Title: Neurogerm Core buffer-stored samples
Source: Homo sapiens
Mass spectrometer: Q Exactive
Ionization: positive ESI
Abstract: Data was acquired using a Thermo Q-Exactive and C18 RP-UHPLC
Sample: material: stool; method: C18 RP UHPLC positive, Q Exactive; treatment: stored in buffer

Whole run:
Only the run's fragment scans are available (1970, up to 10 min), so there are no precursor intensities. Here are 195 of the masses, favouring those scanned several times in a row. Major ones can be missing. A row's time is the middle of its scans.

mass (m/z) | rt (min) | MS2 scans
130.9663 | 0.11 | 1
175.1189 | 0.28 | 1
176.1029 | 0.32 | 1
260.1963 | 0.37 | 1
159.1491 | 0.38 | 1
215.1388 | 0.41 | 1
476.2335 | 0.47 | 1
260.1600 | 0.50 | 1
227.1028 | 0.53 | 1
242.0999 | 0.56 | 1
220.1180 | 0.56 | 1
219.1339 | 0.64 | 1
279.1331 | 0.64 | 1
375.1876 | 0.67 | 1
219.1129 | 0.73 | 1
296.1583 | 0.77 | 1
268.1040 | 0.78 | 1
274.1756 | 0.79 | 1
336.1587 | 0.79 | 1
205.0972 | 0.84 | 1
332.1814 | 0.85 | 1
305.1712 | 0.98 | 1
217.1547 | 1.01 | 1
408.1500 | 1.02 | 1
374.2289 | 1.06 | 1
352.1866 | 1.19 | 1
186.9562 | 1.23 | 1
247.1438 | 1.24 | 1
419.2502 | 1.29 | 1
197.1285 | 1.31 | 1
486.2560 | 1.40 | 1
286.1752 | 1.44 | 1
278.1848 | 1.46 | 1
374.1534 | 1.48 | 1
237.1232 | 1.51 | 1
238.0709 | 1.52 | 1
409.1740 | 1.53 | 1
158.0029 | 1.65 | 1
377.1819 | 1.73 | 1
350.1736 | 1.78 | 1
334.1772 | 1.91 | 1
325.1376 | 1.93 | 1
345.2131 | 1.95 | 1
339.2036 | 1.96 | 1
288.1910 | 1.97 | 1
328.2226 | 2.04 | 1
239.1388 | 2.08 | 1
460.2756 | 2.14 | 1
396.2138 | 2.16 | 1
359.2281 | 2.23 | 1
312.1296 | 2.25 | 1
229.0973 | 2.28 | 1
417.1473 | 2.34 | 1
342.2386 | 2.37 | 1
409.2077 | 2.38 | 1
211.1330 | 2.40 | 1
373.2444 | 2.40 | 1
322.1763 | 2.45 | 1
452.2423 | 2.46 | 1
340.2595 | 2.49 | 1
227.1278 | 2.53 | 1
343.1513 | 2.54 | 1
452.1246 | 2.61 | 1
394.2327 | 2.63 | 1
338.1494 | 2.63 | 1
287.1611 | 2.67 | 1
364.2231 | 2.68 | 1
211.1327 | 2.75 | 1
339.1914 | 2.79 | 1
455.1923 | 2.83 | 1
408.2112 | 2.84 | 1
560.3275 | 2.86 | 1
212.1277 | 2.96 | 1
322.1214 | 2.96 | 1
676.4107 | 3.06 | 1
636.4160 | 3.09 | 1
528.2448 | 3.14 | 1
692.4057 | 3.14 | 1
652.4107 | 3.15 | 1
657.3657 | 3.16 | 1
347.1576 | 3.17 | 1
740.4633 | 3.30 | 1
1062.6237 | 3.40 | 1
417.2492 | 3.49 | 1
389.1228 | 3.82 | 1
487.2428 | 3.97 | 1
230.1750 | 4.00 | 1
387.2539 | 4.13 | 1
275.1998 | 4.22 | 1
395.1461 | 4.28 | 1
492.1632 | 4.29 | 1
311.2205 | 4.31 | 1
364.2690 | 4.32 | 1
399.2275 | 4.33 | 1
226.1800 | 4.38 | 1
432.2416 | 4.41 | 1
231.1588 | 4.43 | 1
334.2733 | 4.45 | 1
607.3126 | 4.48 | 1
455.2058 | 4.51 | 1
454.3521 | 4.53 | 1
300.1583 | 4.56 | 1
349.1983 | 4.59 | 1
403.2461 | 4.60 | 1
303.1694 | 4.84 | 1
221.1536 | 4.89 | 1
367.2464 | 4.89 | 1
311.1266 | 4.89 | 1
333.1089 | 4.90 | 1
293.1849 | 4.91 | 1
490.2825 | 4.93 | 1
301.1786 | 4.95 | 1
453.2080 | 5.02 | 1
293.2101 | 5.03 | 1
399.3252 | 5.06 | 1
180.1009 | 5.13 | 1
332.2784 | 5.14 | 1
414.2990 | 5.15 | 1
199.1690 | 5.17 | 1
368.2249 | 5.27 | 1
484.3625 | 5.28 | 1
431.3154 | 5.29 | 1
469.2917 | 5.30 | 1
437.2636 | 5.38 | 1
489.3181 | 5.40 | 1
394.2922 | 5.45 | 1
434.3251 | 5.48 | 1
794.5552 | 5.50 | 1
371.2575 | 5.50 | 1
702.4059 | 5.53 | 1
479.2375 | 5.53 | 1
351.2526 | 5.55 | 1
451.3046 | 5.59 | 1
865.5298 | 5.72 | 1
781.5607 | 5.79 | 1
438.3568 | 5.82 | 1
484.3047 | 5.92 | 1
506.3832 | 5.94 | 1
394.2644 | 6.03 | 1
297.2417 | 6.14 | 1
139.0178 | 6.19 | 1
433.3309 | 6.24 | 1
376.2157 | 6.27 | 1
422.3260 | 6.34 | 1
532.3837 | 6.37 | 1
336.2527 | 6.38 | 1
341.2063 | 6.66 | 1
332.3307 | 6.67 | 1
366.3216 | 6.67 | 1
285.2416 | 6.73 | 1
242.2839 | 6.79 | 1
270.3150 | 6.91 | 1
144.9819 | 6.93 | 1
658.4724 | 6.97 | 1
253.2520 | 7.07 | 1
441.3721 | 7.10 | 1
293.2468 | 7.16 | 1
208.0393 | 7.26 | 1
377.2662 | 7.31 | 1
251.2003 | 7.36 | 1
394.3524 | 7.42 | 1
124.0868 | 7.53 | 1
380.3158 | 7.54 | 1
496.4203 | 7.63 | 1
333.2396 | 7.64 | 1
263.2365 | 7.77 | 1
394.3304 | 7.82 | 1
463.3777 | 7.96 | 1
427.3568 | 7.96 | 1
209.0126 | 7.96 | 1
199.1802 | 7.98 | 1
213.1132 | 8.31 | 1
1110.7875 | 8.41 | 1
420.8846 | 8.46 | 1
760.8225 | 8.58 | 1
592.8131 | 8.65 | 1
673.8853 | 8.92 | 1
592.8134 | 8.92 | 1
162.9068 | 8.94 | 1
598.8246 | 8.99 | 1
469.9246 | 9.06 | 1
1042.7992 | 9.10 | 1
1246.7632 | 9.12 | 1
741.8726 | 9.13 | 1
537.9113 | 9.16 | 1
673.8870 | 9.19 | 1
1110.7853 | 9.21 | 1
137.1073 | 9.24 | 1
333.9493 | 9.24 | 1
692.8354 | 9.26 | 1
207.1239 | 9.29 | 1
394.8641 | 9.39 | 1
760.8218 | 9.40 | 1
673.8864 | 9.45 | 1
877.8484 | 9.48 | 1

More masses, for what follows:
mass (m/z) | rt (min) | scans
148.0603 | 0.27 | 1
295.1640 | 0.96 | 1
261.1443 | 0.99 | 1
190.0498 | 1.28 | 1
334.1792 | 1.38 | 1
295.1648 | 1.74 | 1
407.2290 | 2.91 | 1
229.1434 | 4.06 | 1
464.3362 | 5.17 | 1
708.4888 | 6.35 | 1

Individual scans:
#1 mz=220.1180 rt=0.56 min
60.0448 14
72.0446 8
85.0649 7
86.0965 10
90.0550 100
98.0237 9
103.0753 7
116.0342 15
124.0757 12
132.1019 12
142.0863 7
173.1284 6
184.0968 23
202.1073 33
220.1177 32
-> Neutral formula C9H17NO5 ([M+H]+); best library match pantothenic acid, SMILES CC(C)(CO)C(O)C(=O)NCCC(=O)O. Compound class: Organic oxygen compounds > Organooxygen compounds.
Peaks: 72.0446: C3H6NO+ loss of C6H12O4 | 85.0649: C5H9O+ loss of C4H9NO4 | 86.0965: C5H12N+ loss of C4H6O5 | 90.0550: C3H8NO2+ loss of C6H10O3 | 98.0237: C4H4NO2+ | 103.0753: C5H11O2+ loss of C4H7NO3 | 116.0342: C4H6NO3+ loss of C5H12O2 | 124.0757: C7H10NO+ | 142.0863: C7H12NO2+ loss of C2H6O3 | 184.0968: C9H14NO3+ loss of 2 H2O | 202.1073: C9H16NO4+ loss of H2O | 220.1177: precursor

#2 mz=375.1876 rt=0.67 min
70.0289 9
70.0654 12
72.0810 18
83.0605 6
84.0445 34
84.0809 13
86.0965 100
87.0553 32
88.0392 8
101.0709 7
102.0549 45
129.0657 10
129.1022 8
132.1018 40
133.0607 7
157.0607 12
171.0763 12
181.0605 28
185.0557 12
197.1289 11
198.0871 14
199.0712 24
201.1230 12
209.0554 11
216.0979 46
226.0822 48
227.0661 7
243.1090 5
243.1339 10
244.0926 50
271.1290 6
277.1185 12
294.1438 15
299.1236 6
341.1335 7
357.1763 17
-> [M+H]+ of C15H26N4O7; a weak lead is Asn-Glu-Ile, CCC(C)C(NC(=O)C(CCC(=O)O)NC(=O)C(N)CC(N)=O)C(=O)O or something close to it. Confidence 0.52. Class: Polypeptides.
Peaks: 70.0289: C3H4NO+ | 70.0654: C4H8N+ | 72.0810: C4H10N+ | 83.0605: C4H7N2+ | 84.0445: C4H6NO+ | 84.0809: C5H10N+ | 86.0965: C5H12N+ | 87.0553: C3H7N2O+ | 88.0392: C3H6NO2+ | 101.0709: C4H9N2O+ | 102.0549: C4H8NO2+ | 129.0657: C5H9N2O2+ | 129.1022: C6H13N2O+ | 132.1018: C6H14NO2+ | 133.0607: C4H9N2O3+ | 157.0607: C6H9N2O3+ | 171.0763: C7H11N2O3+ | 181.0605: C8H9N2O3+ loss of C7H18N2O4 | 185.0557: C7H9N2O4+ loss of C8H18N2O3 | 197.1289: C10H17N2O2+ loss of C5H10N2O5 | 198.0871: C8H12N3O3+ loss of C7H15NO4 | 199.0712: C8H11N2O4+ loss of C7H16N2O3 | 201.1230: C9H17N2O3+ loss of C6H10N2O4 | 216.0979: C8H14N3O4+ loss of C7H13NO3 | 226.0822: C9H12N3O4+ loss of C6H15NO3 | 227.0661: C9H11N2O5+ loss of C6H16N2O2 | 243.1090: C9H15N4O4+ loss of C6H12O3 | 243.1339: C11H19N2O4+ loss of C4H8N2O3 | 244.0926: C9H14N3O5+ loss of C6H13NO2 | 271.1290: C12H19N2O5+ loss of C3H8N2O2 | 277.1185: C14H17N2O4+ | 294.1438: C14H20N3O4+ | 299.1236: C13H19N2O6+ loss of C2H8N2O | 357.1763: C15H25N4O6+ loss of H2O
Structure candidates for C15H26N4O7 [M+H]+, most likely first: 0.34 Asn-Glu-Ile, CCC(C)C(NC(=O)C(CCC(=O)O)NC(=O)C(N)CC(N)=O)C(=O)O | 0.03 Asn-Glu-Leu, CC(C)CC(NC(=O)C(CCC(=O)O)NC(=O)C(N)CC(N)=O)C(=O)O | 0.63 something else

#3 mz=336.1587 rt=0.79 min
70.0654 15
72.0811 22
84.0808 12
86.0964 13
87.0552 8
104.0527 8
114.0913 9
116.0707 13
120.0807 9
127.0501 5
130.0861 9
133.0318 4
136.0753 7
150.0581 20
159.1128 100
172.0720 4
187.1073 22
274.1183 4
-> [M+H]+ of C13H25N3O5S; a weak lead is Ser-Val-Met, CSCCC(NC(=O)C(NC(=O)C(N)CO)C(C)C)C(=O)O or something close to it. Confidence 0.62. Class: Carboxylic acids and derivatives.
Peaks: 70.0654: C4H8N+ | 72.0811: C4H10N+ | 84.0808: C5H10N+ | 86.0964: C5H12N+ | 87.0552: C3H7N2O+ | 104.0527: C4H10NS+ | 114.0913: C6H12NO+ | 116.0707: C5H10NO2+ | 120.0807: C8H10N+ | 127.0501: C5H7N2O2+ | 130.0861: C6H12NO2+ | 133.0318: C5H9O2S+ | 136.0753: C8H10NO+ | 150.0581: C5H12NO2S+ loss of C8H14N2O3 | 159.1128: C7H15N2O2+ loss of C6H11NO3S | 172.0720: C6H10N3O3+ loss of C7H16O2S | 187.1073: C8H15N2O3+ loss of C5H11NO2S

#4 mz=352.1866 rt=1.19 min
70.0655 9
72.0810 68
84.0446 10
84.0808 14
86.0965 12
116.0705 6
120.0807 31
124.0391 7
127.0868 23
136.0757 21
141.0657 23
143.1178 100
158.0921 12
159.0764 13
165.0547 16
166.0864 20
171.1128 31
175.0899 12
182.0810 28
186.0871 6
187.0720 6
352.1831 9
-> [M+H]+ of C17H25N3O5; a weak lead is Ala-Val-Tyr, CC(N)C(=O)NC(C(=O)NC(Cc1ccc(O)cc1)C(=O)O)C(C)C or something close to it. Confidence 0.51.
Peaks: 70.0655: C4H8N+ | 72.0810: C4H10N+ | 84.0446: C4H6NO+ | 84.0808: C5H10N+ | 86.0965: C5H12N+ | 116.0705: C5H10NO2+ | 120.0807: C8H10N+ | 124.0391: C6H6NO2+ | 127.0868: C6H11N2O+ | 136.0757: C8H10NO+ | 141.0657: C6H9N2O2+ | 143.1178: C7H15N2O+ | 158.0921: C6H12N3O2+ loss of C11H14O3 | 159.0764: C6H11N2O3+ loss of C11H15NO2 | 165.0547: C9H9O3+ loss of C8H17N3O2 | 166.0864: C9H12NO2+ loss of C8H14N2O3 | 171.1128: C8H15N2O2+ loss of C9H11NO3 | 182.0810: C9H12NO3+ loss of C8H14N2O2 | 186.0871: C7H12N3O3+ loss of C10H14O2 | 187.0720: C7H11N2O4+ loss of C10H15NO | 352.1831: precursor

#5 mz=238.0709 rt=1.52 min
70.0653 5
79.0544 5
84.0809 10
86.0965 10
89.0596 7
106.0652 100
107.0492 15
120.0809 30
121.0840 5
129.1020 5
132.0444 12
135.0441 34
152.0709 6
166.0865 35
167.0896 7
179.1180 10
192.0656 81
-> Tentatively 3-[[carboxy(phenyl)methyl]amino]-3-oxopropanoic acid, O=C(O)CC(=O)NC(C(=O)O)c1ccccc1 (C11H11NO5, [M+H]+). Confidence 0.69. Class: Carboxylic acids and derivatives.
Peaks: 70.0653: C4H8N+ loss of C7H4O5 | 79.0544: C6H7+ loss of C5H5NO5 | 106.0652: C7H8N+ loss of C4H4O5 | 107.0492: C7H7O+ loss of C4H5NO4 | 120.0809: C8H10N+ loss of C3H2O5 | 132.0444: C8H6NO+ loss of C3H6O4 | 135.0441: C8H7O2+ loss of C3H5NO3 | 152.0709: C8H10NO2+ loss of C3H2O3 | 166.0865: C9H12NO2+ loss of C2O3 | 192.0656: C10H10NO3+ loss of CH2O2
Structure candidates for C11H11NO5 [M+H]+, most likely first: 0.69 3-[[carboxy(phenyl)methyl]amino]-3-oxopropanoic acid, O=C(O)CC(=O)NC(C(=O)O)c1ccccc1 | 0.31 something else

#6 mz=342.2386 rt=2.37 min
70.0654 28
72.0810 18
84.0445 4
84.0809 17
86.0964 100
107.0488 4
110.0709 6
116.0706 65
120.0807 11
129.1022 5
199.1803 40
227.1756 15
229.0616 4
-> [M+H]+ of C17H31N3O4; a weak lead is Ile-Ile-Pro, CCC(C)C(N)C(=O)NC(C(=O)N1CCCC1C(=O)O)C(C)CC or something close to it. Confidence 0.52. Class: Carboxylic acids and derivatives.
Peaks: 70.0654: C4H8N+ | 72.0810: C4H10N+ | 84.0445: C4H6NO+ | 84.0809: C5H10N+ | 86.0964: C5H12N+ | 107.0488: C7H7O+ | 110.0709: C5H8N3+ | 116.0706: C5H10NO2+ | 120.0807: C8H10N+ | 129.1022: C6H13N2O+ | 199.1803: C11H23N2O+ loss of C6H9NO3 | 227.1756: C12H23N2O2+ loss of C5H9NO2
Structure candidates for C17H31N3O4 [M+H]+, most likely first: 0.25 Ile-Ile-Pro, CCC(C)C(N)C(=O)NC(C(=O)N1CCCC1C(=O)O)C(C)CC | 0.08 Ile-Leu-Pro, CCC(C)C(N)C(=O)NC(CC(C)C)C(=O)N1CCCC1C(=O)O | 0.05 Leu-Ile-Pro, CCC(C)C(NC(=O)C(N)CC(C)C)C(=O)N1CCCC1C(=O)O | 0.05 Leu-Leu-Pro, CC(C)CC(N)C(=O)NC(CC(C)C)C(=O)N1CCCC1C(=O)O | 0.57 something else

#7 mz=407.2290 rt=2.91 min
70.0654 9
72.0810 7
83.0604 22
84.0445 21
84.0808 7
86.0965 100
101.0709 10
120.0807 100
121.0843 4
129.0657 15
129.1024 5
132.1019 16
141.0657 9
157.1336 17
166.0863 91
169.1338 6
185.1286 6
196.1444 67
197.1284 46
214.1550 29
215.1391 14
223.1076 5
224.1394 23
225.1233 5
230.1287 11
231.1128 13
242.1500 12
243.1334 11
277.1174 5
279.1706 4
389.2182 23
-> [M+H]+ of C20H30N4O5; a weak lead is Gln-Leu-Phe, CC(C)CC(NC(=O)C(N)CCC(N)=O)C(=O)NC(Cc1ccccc1)C(=O)O or something close to it. Confidence 0.52. Class: Polypeptides.
Peaks: 70.0654: C4H8N+ | 72.0810: C4H10N+ | 83.0604: C4H7N2+ | 84.0445: C4H6NO+ | 84.0808: C5H10N+ | 86.0965: C5H12N+ | 101.0709: C4H9N2O+ | 120.0807: C8H10N+ | 129.0657: C5H9N2O2+ | 129.1024: C6H13N2O+ | 132.1019: C6H14NO2+ | 141.0657: C6H9N2O2+ | 157.1336: C8H17N2O+ | 166.0863: C9H12NO2+ | 169.1338: C9H17N2O+ | 185.1286: C9H17N2O2+ | 196.1444: C10H18N3O+ | 197.1284: C10H17N2O2+ | 214.1550: C10H20N3O2+ loss of C10H11NO3 | 215.1391: C10H19N2O3+ loss of C10H12N2O2 | 223.1076: C11H15N2O3+ loss of C9H16N2O2 | 224.1394: C11H18N3O2+ loss of C9H13NO3 | 225.1233: C11H17N2O3+ loss of C9H14N2O2 | 230.1287: C13H16N3O+ loss of C7H15NO4 | 231.1128: C13H15N2O2+ loss of C7H16N2O3 | 242.1500: C11H20N3O3+ loss of C9H11NO2 | 243.1334: C11H19N2O4+ loss of C9H12N2O | 277.1174: C14H17N2O4+ loss of C6H14N2O | 279.1706: C15H23N2O3+ loss of C5H8N2O2 | 389.2182: C20H29N4O4+ loss of H2O
Structure candidates for C20H30N4O5 [M+H]+, most likely first: 0.22 Gln-Leu-Phe, CC(C)CC(NC(=O)C(N)CCC(N)=O)C(=O)NC(Cc1ccccc1)C(=O)O | 0.07 Gln-Ile-Phe, CCC(C)C(NC(=O)C(N)CCC(N)=O)C(=O)NC(Cc1ccccc1)C(=O)O | 0.71 something else

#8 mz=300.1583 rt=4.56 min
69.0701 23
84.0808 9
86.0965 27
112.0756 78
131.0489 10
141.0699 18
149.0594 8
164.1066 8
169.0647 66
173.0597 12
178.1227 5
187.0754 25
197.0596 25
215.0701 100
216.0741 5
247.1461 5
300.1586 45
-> Tentatively O=C(C=CC=CC=Cc1ccc(O)c(O)c1)N1CCCCC1 (C18H21NO3, [M+H]+). Confidence 0.56.
Peaks: 69.0701: C5H9+ | 84.0808: C5H10N+ | 86.0965: C5H12N+ | 112.0756: C6H10NO+ loss of C12H12O2 | 131.0489: C9H7O+ loss of C9H15NO2 | 141.0699: C11H9+ loss of C7H13NO3 | 149.0594: C9H9O2+ loss of C9H13NO | 164.1066: C10H14NO+ loss of C8H8O2 | 169.0647: C12H9O+ loss of C6H13NO2 | 173.0597: C11H9O2+ loss of C7H13NO | 178.1227: C11H16NO+ loss of C7H6O2 | 187.0754: C12H11O2+ loss of C6H11NO | 197.0596: C13H9O2+ loss of C5H13NO | 215.0701: C13H11O3+ loss of C5H11N | 300.1586: precursor
Structure candidates for C18H21NO3 [M+H]+, most likely first: 0.56 O=C(C=CC=CC=Cc1ccc(O)c(O)c1)N1CCCCC1 | 0.44 something else

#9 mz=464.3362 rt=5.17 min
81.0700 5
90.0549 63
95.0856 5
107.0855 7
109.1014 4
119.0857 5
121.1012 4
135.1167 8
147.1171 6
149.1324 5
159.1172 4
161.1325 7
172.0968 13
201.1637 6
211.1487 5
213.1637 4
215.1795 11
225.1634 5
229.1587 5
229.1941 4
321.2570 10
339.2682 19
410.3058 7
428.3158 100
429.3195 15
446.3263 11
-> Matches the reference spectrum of Ala-DCA. Formula C27H45NO5, ion [M+H]+, structure CC(NC(=O)CCC(C)C1CCC2C3CCC4CC(O)CCC4(C)C3CC(O)C12C)C(=O)O. Ambiguous: Ala-HDCA (CC(NC(=O)CCC(C)C1CCC2C3CC(O)C4CC(O)CCC4(C)C3CCC12C)C(=O)O) fits too.
Peaks: 81.0700: C6H9+ | 90.0549: C3H8NO2+ | 95.0856: C7H11+ | 107.0855: C8H11+ | 109.1014: C8H13+ | 119.0857: C9H11+ | 121.1012: C9H13+ | 135.1167: C10H15+ | 147.1171: C11H15+ | 149.1324: C11H17+ | 159.1172: C12H15+ | 161.1325: C12H17+ | 172.0968: C8H14NO3+ | 201.1637: C15H21+ | 211.1487: C16H19+ | 213.1637: C16H21+ | 215.1795: C16H23+ | 225.1634: C17H21+ | 229.1587: C16H21O+ | 229.1941: C17H25+ | 321.2570: C24H33+ | 339.2682: C24H35O+ | 428.3158: C27H42NO3+ loss of 2 H2O | 446.3263: C27H44NO4+ loss of H2O

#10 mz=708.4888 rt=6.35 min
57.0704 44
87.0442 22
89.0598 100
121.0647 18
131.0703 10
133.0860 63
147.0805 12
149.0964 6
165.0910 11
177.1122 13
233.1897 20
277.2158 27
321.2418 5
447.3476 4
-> [M+NH4]+ of C36H66O12, probably Octoxynol-11, CC(C)(C)CC(C)(C)c1ccc(OCCOCCOCCOCCOCCOCCOCCOCCOCCOCCOCCO)cc1. Confidence 0.76. Class: Benzene and substituted derivatives.
Peaks: 57.0704: C4H9+ | 87.0442: C4H7O2+ | 89.0598: C4H9O2+ | 121.0647: C8H9O+ | 131.0703: C6H11O3+ | 133.0860: C6H13O3+ | 147.0805: C10H11O+ | 149.0964: C10H13O+ | 165.0910: C10H13O2+ | 177.1122: C8H17O4+ | 233.1897: C16H25O+ | 277.2158: C18H29O2+ | 321.2418: C20H33O3+
Structure candidates for C36H66O12 [M+NH4]+, most likely first: 0.76 Octoxynol-11, CC(C)(C)CC(C)(C)c1ccc(OCCOCCOCCOCCOCCOCCOCCOCCOCCOCCOCCO)cc1 | 0.03 CCCCCCCCc1ccc(OCCOCCOCCOCCOCCOCCOCCOCCOCCOCCOCCO)cc1 | 0.21 something else

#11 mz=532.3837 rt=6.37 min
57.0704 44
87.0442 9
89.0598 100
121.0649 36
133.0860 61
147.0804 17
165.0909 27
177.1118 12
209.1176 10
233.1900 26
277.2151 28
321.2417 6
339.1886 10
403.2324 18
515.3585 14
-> [M+NH4]+ of C28H50O8, probably CC(C)(C)CC(C)(C)c1ccc(OCCOCCOCCOCCOCCOCCOCCO)cc1. Confidence 0.77. Class: Benzene and substituted derivatives.
Peaks: 57.0704: C4H9+ | 87.0442: C4H7O2+ | 121.0649: C8H9O+ | 147.0804: C10H11O+ | 165.0909: C10H13O2+ | 209.1176: C12H17O3+ | 233.1900: C16H25O+ | 277.2151: C18H29O2+ | 403.2324: C20H35O8+ loss of C8H19N | 515.3585: C28H51O8+ loss of NH3
Structure candidates for C28H50O8 [M+NH4]+, most likely first: 0.77 CC(C)(C)CC(C)(C)c1ccc(OCCOCCOCCOCCOCCOCCOCCO)cc1 | 0.23 something else

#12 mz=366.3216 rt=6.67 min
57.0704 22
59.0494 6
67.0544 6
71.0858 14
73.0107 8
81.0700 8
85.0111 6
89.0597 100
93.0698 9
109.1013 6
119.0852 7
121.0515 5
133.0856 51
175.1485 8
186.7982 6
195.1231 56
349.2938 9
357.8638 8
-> [M+NH4]+ of C19H40O5; a weak lead is 2-[2-[2-(2-undecoxyethoxy)ethoxy]ethoxy]ethanol, CCCCCCCCCCCOCCOCCOCCOCCO or something close to it. Confidence 0.64. Class: Organooxygen compounds.
Peaks: 57.0704: C4H9+ | 59.0494: C3H7O+ | 67.0544: C5H7+ | 71.0858: C5H11+ | 81.0700: C6H9+ | 93.0698: C7H9+ | 109.1013: C8H13+ | 119.0852: C9H11+ | 175.1485: C13H19+ | 195.1231: C8H19O5+ loss of C11H25N | 349.2938: C19H41O5+ loss of NH3

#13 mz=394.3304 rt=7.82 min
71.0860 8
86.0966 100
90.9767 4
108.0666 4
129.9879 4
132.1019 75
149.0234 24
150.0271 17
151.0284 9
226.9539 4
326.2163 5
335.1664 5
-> Likely the lipid FA 18:2 amide of leucine (C24H43NO3, [M+H]+). Confidence 0.75.
Peaks: 71.0860: C5H11+ | 86.0966: C5H12N+ | 132.1019: C6H14NO2+

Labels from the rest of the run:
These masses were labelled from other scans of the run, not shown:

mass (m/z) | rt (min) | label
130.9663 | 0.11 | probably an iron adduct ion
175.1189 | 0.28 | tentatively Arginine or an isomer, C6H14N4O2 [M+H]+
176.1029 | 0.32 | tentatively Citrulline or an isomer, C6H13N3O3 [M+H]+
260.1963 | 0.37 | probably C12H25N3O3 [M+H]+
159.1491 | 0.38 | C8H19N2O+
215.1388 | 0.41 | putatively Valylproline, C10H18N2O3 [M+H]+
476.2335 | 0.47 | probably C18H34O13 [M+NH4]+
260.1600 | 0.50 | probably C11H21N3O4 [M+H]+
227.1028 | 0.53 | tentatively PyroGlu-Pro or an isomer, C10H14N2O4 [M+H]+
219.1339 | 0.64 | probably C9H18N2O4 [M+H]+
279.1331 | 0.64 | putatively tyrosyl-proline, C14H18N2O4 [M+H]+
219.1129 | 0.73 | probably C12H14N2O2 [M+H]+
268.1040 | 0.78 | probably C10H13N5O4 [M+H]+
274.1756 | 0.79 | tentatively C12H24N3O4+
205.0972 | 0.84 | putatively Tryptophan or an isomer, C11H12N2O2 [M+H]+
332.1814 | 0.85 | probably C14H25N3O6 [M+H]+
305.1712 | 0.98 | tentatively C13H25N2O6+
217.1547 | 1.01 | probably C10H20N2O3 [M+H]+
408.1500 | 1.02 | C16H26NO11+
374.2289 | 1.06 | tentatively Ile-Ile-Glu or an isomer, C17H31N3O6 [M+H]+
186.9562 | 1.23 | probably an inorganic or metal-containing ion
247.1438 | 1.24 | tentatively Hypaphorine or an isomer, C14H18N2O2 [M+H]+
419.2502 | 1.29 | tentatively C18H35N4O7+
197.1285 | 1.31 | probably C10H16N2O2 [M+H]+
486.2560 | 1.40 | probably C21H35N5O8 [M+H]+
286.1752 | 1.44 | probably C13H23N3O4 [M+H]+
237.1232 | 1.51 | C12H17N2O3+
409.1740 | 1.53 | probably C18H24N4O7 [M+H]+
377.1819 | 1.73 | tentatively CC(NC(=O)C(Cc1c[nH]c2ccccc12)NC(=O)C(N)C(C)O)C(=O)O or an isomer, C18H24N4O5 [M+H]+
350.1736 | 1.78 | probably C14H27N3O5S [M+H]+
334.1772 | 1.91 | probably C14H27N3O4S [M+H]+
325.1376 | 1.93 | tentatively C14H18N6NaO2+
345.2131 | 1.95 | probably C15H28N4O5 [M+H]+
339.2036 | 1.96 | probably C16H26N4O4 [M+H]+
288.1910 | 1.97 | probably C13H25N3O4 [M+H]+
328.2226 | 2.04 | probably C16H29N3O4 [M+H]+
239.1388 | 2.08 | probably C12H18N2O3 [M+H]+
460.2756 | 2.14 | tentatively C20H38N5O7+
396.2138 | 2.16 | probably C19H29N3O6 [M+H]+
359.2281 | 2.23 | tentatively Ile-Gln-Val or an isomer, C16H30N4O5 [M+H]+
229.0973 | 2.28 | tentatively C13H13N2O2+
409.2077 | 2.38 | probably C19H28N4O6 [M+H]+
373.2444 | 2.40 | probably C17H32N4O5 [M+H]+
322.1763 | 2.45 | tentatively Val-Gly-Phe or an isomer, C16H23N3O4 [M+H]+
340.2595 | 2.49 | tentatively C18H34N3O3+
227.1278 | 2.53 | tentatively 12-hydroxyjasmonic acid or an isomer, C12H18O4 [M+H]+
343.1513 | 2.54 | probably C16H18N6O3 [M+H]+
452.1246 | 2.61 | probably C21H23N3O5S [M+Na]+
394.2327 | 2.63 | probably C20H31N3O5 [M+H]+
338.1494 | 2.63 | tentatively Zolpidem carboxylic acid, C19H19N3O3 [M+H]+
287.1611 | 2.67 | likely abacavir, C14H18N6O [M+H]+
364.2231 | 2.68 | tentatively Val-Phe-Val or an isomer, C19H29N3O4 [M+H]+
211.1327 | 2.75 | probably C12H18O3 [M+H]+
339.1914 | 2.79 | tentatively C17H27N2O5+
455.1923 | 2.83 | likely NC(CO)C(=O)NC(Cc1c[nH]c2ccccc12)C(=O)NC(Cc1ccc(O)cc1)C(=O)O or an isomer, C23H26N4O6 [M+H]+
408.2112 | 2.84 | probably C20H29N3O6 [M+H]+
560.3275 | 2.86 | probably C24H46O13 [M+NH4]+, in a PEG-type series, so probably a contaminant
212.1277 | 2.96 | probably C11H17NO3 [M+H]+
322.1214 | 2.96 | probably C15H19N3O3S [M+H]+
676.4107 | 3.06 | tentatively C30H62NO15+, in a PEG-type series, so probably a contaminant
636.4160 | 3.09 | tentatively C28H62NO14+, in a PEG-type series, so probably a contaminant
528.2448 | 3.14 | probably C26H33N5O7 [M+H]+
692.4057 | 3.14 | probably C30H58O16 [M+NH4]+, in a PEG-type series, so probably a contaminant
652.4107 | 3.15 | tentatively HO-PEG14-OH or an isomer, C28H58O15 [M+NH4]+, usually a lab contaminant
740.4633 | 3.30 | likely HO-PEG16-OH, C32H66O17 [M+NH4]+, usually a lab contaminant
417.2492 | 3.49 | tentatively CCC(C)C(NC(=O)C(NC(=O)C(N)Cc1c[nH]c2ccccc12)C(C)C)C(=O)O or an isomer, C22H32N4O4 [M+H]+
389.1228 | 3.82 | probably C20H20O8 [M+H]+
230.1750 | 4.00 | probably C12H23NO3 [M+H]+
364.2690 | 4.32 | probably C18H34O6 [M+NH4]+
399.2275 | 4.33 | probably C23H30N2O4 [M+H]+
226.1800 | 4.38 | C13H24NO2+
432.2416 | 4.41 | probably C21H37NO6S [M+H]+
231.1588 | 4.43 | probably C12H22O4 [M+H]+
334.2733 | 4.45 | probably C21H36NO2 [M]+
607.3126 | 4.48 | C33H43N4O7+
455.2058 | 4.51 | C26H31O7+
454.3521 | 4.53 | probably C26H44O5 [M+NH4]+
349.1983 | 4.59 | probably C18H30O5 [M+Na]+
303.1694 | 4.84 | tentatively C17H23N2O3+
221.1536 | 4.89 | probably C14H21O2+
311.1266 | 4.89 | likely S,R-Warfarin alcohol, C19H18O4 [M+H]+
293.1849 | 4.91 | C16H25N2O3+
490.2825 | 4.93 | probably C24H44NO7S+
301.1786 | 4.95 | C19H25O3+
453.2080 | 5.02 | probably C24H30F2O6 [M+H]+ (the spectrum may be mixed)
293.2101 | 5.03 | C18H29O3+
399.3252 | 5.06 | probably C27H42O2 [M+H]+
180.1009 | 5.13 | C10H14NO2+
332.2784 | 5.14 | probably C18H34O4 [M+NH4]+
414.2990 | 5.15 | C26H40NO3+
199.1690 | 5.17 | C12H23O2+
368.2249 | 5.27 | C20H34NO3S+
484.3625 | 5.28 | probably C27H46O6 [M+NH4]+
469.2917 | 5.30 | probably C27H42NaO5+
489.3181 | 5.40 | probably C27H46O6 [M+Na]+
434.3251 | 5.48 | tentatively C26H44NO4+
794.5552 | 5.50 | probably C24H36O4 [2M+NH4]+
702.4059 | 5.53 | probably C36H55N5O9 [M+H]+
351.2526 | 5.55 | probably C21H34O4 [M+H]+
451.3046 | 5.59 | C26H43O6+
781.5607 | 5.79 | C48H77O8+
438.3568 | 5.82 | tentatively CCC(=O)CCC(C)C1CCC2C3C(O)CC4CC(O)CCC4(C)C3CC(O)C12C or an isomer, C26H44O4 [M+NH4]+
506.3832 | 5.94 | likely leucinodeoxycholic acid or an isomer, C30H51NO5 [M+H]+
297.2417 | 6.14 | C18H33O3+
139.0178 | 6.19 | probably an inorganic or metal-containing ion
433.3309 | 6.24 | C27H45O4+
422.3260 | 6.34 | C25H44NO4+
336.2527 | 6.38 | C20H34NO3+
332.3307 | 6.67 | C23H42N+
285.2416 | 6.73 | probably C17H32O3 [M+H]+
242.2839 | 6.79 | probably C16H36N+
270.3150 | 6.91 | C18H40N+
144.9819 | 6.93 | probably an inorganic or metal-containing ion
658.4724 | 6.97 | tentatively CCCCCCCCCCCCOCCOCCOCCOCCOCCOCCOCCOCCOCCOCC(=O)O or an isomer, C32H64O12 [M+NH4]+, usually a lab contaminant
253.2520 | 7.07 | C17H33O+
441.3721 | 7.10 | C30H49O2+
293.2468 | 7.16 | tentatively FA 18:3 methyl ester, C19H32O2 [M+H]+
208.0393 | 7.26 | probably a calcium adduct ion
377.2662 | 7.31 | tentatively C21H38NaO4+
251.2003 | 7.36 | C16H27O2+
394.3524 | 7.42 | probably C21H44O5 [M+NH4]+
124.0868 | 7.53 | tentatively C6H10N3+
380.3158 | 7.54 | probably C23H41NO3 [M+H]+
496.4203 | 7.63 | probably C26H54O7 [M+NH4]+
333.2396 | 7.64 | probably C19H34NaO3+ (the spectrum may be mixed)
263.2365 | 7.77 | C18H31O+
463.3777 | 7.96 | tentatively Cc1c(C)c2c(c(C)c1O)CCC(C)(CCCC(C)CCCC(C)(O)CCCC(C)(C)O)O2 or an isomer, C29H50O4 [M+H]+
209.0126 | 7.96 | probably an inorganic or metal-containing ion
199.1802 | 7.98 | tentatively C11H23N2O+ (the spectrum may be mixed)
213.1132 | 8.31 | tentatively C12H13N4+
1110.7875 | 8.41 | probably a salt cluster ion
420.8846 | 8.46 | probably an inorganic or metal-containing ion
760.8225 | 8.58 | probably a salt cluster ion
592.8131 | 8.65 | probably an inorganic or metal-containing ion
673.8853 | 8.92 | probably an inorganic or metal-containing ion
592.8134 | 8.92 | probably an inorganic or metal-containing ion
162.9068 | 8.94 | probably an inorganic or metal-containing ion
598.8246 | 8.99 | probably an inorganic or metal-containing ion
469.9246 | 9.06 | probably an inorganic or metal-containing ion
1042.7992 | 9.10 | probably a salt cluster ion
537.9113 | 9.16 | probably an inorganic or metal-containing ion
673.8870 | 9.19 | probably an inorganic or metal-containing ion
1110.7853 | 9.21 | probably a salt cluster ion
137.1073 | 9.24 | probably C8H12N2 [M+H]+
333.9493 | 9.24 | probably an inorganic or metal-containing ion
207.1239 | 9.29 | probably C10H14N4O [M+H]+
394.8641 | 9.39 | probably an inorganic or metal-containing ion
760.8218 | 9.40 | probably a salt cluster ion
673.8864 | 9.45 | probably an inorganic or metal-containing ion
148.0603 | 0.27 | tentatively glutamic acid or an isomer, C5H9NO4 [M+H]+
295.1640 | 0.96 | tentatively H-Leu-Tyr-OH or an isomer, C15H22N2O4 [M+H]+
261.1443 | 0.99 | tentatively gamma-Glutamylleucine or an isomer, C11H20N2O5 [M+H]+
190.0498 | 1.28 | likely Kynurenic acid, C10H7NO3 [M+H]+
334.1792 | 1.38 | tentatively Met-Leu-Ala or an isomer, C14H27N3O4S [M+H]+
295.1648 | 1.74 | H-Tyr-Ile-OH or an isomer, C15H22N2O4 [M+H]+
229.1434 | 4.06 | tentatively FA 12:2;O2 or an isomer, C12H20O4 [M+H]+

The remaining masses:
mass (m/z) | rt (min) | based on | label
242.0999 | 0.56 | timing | probably [M+Na]+ of the molecule that gives 220.1180 (putatively pantothenic acid)
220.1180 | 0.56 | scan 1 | putatively pantothenic acid, C9H17NO5 [M+H]+
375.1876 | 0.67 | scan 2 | tentatively Asn-Glu-Ile or an isomer, C15H26N4O7 [M+H]+
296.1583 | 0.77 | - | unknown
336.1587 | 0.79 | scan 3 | tentatively Ser-Val-Met or an isomer, C13H25N3O5S [M+H]+
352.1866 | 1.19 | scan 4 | tentatively Ala-Val-Tyr or an isomer, C17H25N3O5 [M+H]+
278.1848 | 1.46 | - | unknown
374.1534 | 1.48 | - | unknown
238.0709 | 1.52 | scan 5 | tentatively 3-[[carboxy(phenyl)methyl]amino]-3-oxopropanoic acid, C11H11NO5 [M+H]+
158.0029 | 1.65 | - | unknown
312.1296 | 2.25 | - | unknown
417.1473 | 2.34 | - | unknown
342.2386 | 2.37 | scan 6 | tentatively Ile-Ile-Pro or an isomer, C17H31N3O4 [M+H]+
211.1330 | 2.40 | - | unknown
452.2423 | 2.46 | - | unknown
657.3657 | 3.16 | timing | probably [M+Na]+ of the molecule that gives 652.4107 (tentatively HO-PEG14-OH or an isomer), usually a lab contaminant
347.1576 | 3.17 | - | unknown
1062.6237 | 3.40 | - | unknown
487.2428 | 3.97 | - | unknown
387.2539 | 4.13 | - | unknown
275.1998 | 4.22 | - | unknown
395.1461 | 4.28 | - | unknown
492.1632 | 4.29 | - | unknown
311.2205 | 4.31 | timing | probably [M+H-2H2O]+ of the molecule that gives 364.2690 (C18H34O6)
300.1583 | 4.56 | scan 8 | tentatively O=C(C=CC=CC=Cc1ccc(O)c(O)c1)N1CCCCC1, C18H21NO3 [M+H]+
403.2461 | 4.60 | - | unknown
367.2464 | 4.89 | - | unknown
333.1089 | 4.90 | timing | probably [M+Na]+ of the molecule that gives 311.1266 (likely S,R-Warfarin alcohol)
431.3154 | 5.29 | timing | probably [M+H-2H2O]+ of the molecule that gives 484.3625 (C27H46O6)
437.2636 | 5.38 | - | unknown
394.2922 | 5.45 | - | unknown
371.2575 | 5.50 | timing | probably [M+H-H2O]+ of the molecule that gives 794.5552 (C24H36O4)
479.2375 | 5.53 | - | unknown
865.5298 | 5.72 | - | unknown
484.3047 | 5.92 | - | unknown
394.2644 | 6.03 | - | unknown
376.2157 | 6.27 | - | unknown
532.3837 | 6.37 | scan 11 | likely CC(C)(C)CC(C)(C)c1ccc(OCCOCCOCCOCCOCCOCCOCCO)cc1, C28H50O8 [M+NH4]+, usually a lab contaminant
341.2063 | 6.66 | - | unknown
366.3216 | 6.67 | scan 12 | tentatively 2-[2-[2-(2-undecoxyethoxy)ethoxy]ethoxy]ethanol or an isomer, C19H40O5 [M+NH4]+, usually a lab contaminant
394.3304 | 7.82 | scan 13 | likely FA 18:2 amide of leucine, C24H43NO3 [M+H]+
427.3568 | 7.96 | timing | probably [M+H-2H2O]+ of the molecule that gives 463.3777 (C29H50O4)
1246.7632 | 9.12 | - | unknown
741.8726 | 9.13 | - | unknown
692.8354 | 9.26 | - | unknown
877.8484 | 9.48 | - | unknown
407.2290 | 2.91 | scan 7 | tentatively Gln-Leu-Phe or an isomer, C20H30N4O5 [M+H]+
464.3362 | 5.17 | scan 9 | putatively Ala-DCA or an isomer, C27H45NO5 [M+H]+
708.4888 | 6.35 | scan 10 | likely Octoxynol-11, C36H66O12 [M+NH4]+, usually a lab contaminant

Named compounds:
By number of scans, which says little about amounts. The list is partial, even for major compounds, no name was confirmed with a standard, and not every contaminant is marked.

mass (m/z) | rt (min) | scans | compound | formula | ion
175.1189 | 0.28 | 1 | tentatively Arginine or an isomer | C6H14N4O2 | [M+H]+
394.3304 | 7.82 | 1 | likely FA 18:2 amide of leucine | C24H43NO3 | [M+H]+
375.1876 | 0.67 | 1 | tentatively Asn-Glu-Ile or an isomer | C15H26N4O7 | [M+H]+
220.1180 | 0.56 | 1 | putatively pantothenic acid | C9H17NO5 | [M+H]+
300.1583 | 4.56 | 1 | tentatively O=C(C=CC=CC=Cc1ccc(O)c(O)c1)N1CCCCC1 | C18H21NO3 | [M+H]+
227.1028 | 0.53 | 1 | tentatively PyroGlu-Pro or an isomer | C10H14N2O4 | [M+H]+
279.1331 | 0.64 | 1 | putatively tyrosyl-proline | C14H18N2O4 | [M+H]+
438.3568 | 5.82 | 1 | tentatively CCC(=O)CCC(C)C1CCC2C3C(O)CC4CC(O)CCC4(C)C3CC(O)C12C or an isomer | C26H44O4 | [M+NH4]+
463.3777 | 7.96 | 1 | tentatively Cc1c(C)c2c(c(C)c1O)CCC(C)(CCCC(C)CCCC(C)(O)CCCC(C)(C)O)O2 or an isomer | C29H50O4 | [M+H]+
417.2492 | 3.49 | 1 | tentatively CCC(C)C(NC(=O)C(NC(=O)C(N)Cc1c[nH]c2ccccc12)C(C)C)C(=O)O or an isomer | C22H32N4O4 | [M+H]+
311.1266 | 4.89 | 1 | likely S,R-Warfarin alcohol | C19H18O4 | [M+H]+
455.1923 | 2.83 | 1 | likely NC(CO)C(=O)NC(Cc1c[nH]c2ccccc12)C(=O)NC(Cc1ccc(O)cc1)C(=O)O or an isomer | C23H26N4O6 | [M+H]+
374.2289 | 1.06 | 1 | tentatively Ile-Ile-Glu or an isomer | C17H31N3O6 | [M+H]+
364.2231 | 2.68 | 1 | tentatively Val-Phe-Val or an isomer | C19H29N3O4 | [M+H]+
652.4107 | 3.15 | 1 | tentatively HO-PEG14-OH or an isomer, usually a lab contaminant | C28H58O15 | [M+NH4]+
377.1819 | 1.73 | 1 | tentatively CC(NC(=O)C(Cc1c[nH]c2ccccc12)NC(=O)C(N)C(C)O)C(=O)O or an isomer | C18H24N4O5 | [M+H]+
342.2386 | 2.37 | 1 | tentatively Ile-Ile-Pro or an isomer | C17H31N3O4 | [M+H]+
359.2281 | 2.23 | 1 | tentatively Ile-Gln-Val or an isomer | C16H30N4O5 | [M+H]+
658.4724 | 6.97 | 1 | tentatively CCCCCCCCCCCCOCCOCCOCCOCCOCCOCCOCCOCCOCCOCC(=O)O or an isomer, usually a lab contaminant | C32H64O12 | [M+NH4]+
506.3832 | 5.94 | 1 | likely leucinodeoxycholic acid or an isomer | C30H51NO5 | [M+H]+
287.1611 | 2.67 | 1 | likely abacavir | C14H18N6O | [M+H]+
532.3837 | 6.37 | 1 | likely CC(C)(C)CC(C)(C)c1ccc(OCCOCCOCCOCCOCCOCCOCCO)cc1, usually a lab contaminant | C28H50O8 | [M+NH4]+
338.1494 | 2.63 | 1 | tentatively Zolpidem carboxylic acid | C19H19N3O3 | [M+H]+
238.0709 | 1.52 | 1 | tentatively 3-[[carboxy(phenyl)methyl]amino]-3-oxopropanoic acid | C11H11NO5 | [M+H]+
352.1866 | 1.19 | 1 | tentatively Ala-Val-Tyr or an isomer | C17H25N3O5 | [M+H]+
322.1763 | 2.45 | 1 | tentatively Val-Gly-Phe or an isomer | C16H23N3O4 | [M+H]+
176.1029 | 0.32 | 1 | tentatively Citrulline or an isomer | C6H13N3O3 | [M+H]+
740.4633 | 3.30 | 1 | likely HO-PEG16-OH, usually a lab contaminant | C32H66O17 | [M+NH4]+
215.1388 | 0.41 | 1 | putatively Valylproline | C10H18N2O3 | [M+H]+
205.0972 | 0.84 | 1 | putatively Tryptophan or an isomer | C11H12N2O2 | [M+H]+
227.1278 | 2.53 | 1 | tentatively 12-hydroxyjasmonic acid or an isomer | C12H18O4 | [M+H]+
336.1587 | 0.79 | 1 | tentatively Ser-Val-Met or an isomer | C13H25N3O5S | [M+H]+
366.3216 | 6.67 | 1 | tentatively 2-[2-[2-(2-undecoxyethoxy)ethoxy]ethoxy]ethanol or an isomer, usually a lab contaminant | C19H40O5 | [M+NH4]+
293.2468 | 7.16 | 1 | tentatively FA 18:3 methyl ester | C19H32O2 | [M+H]+
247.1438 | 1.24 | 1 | tentatively Hypaphorine or an isomer | C14H18N2O2 | [M+H]+
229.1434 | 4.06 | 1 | tentatively FA 12:2;O2 or an isomer | C12H20O4 | [M+H]+
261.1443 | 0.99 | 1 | tentatively gamma-Glutamylleucine or an isomer | C11H20N2O5 | [M+H]+
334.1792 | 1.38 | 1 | tentatively Met-Leu-Ala or an isomer | C14H27N3O4S | [M+H]+
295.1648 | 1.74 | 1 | H-Tyr-Ile-OH or an isomer | C15H22N2O4 | [M+H]+
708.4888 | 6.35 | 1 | likely Octoxynol-11, usually a lab contaminant | C36H66O12 | [M+NH4]+
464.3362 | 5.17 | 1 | putatively Ala-DCA or an isomer | C27H45NO5 | [M+H]+
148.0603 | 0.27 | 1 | tentatively glutamic acid or an isomer | C5H9NO4 | [M+H]+
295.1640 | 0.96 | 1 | tentatively H-Leu-Tyr-OH or an isomer | C15H22N2O4 | [M+H]+
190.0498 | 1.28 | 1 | likely Kynurenic acid | C10H7NO3 | [M+H]+
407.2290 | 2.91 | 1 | tentatively Gln-Leu-Phe or an isomer | C20H30N4O5 | [M+H]+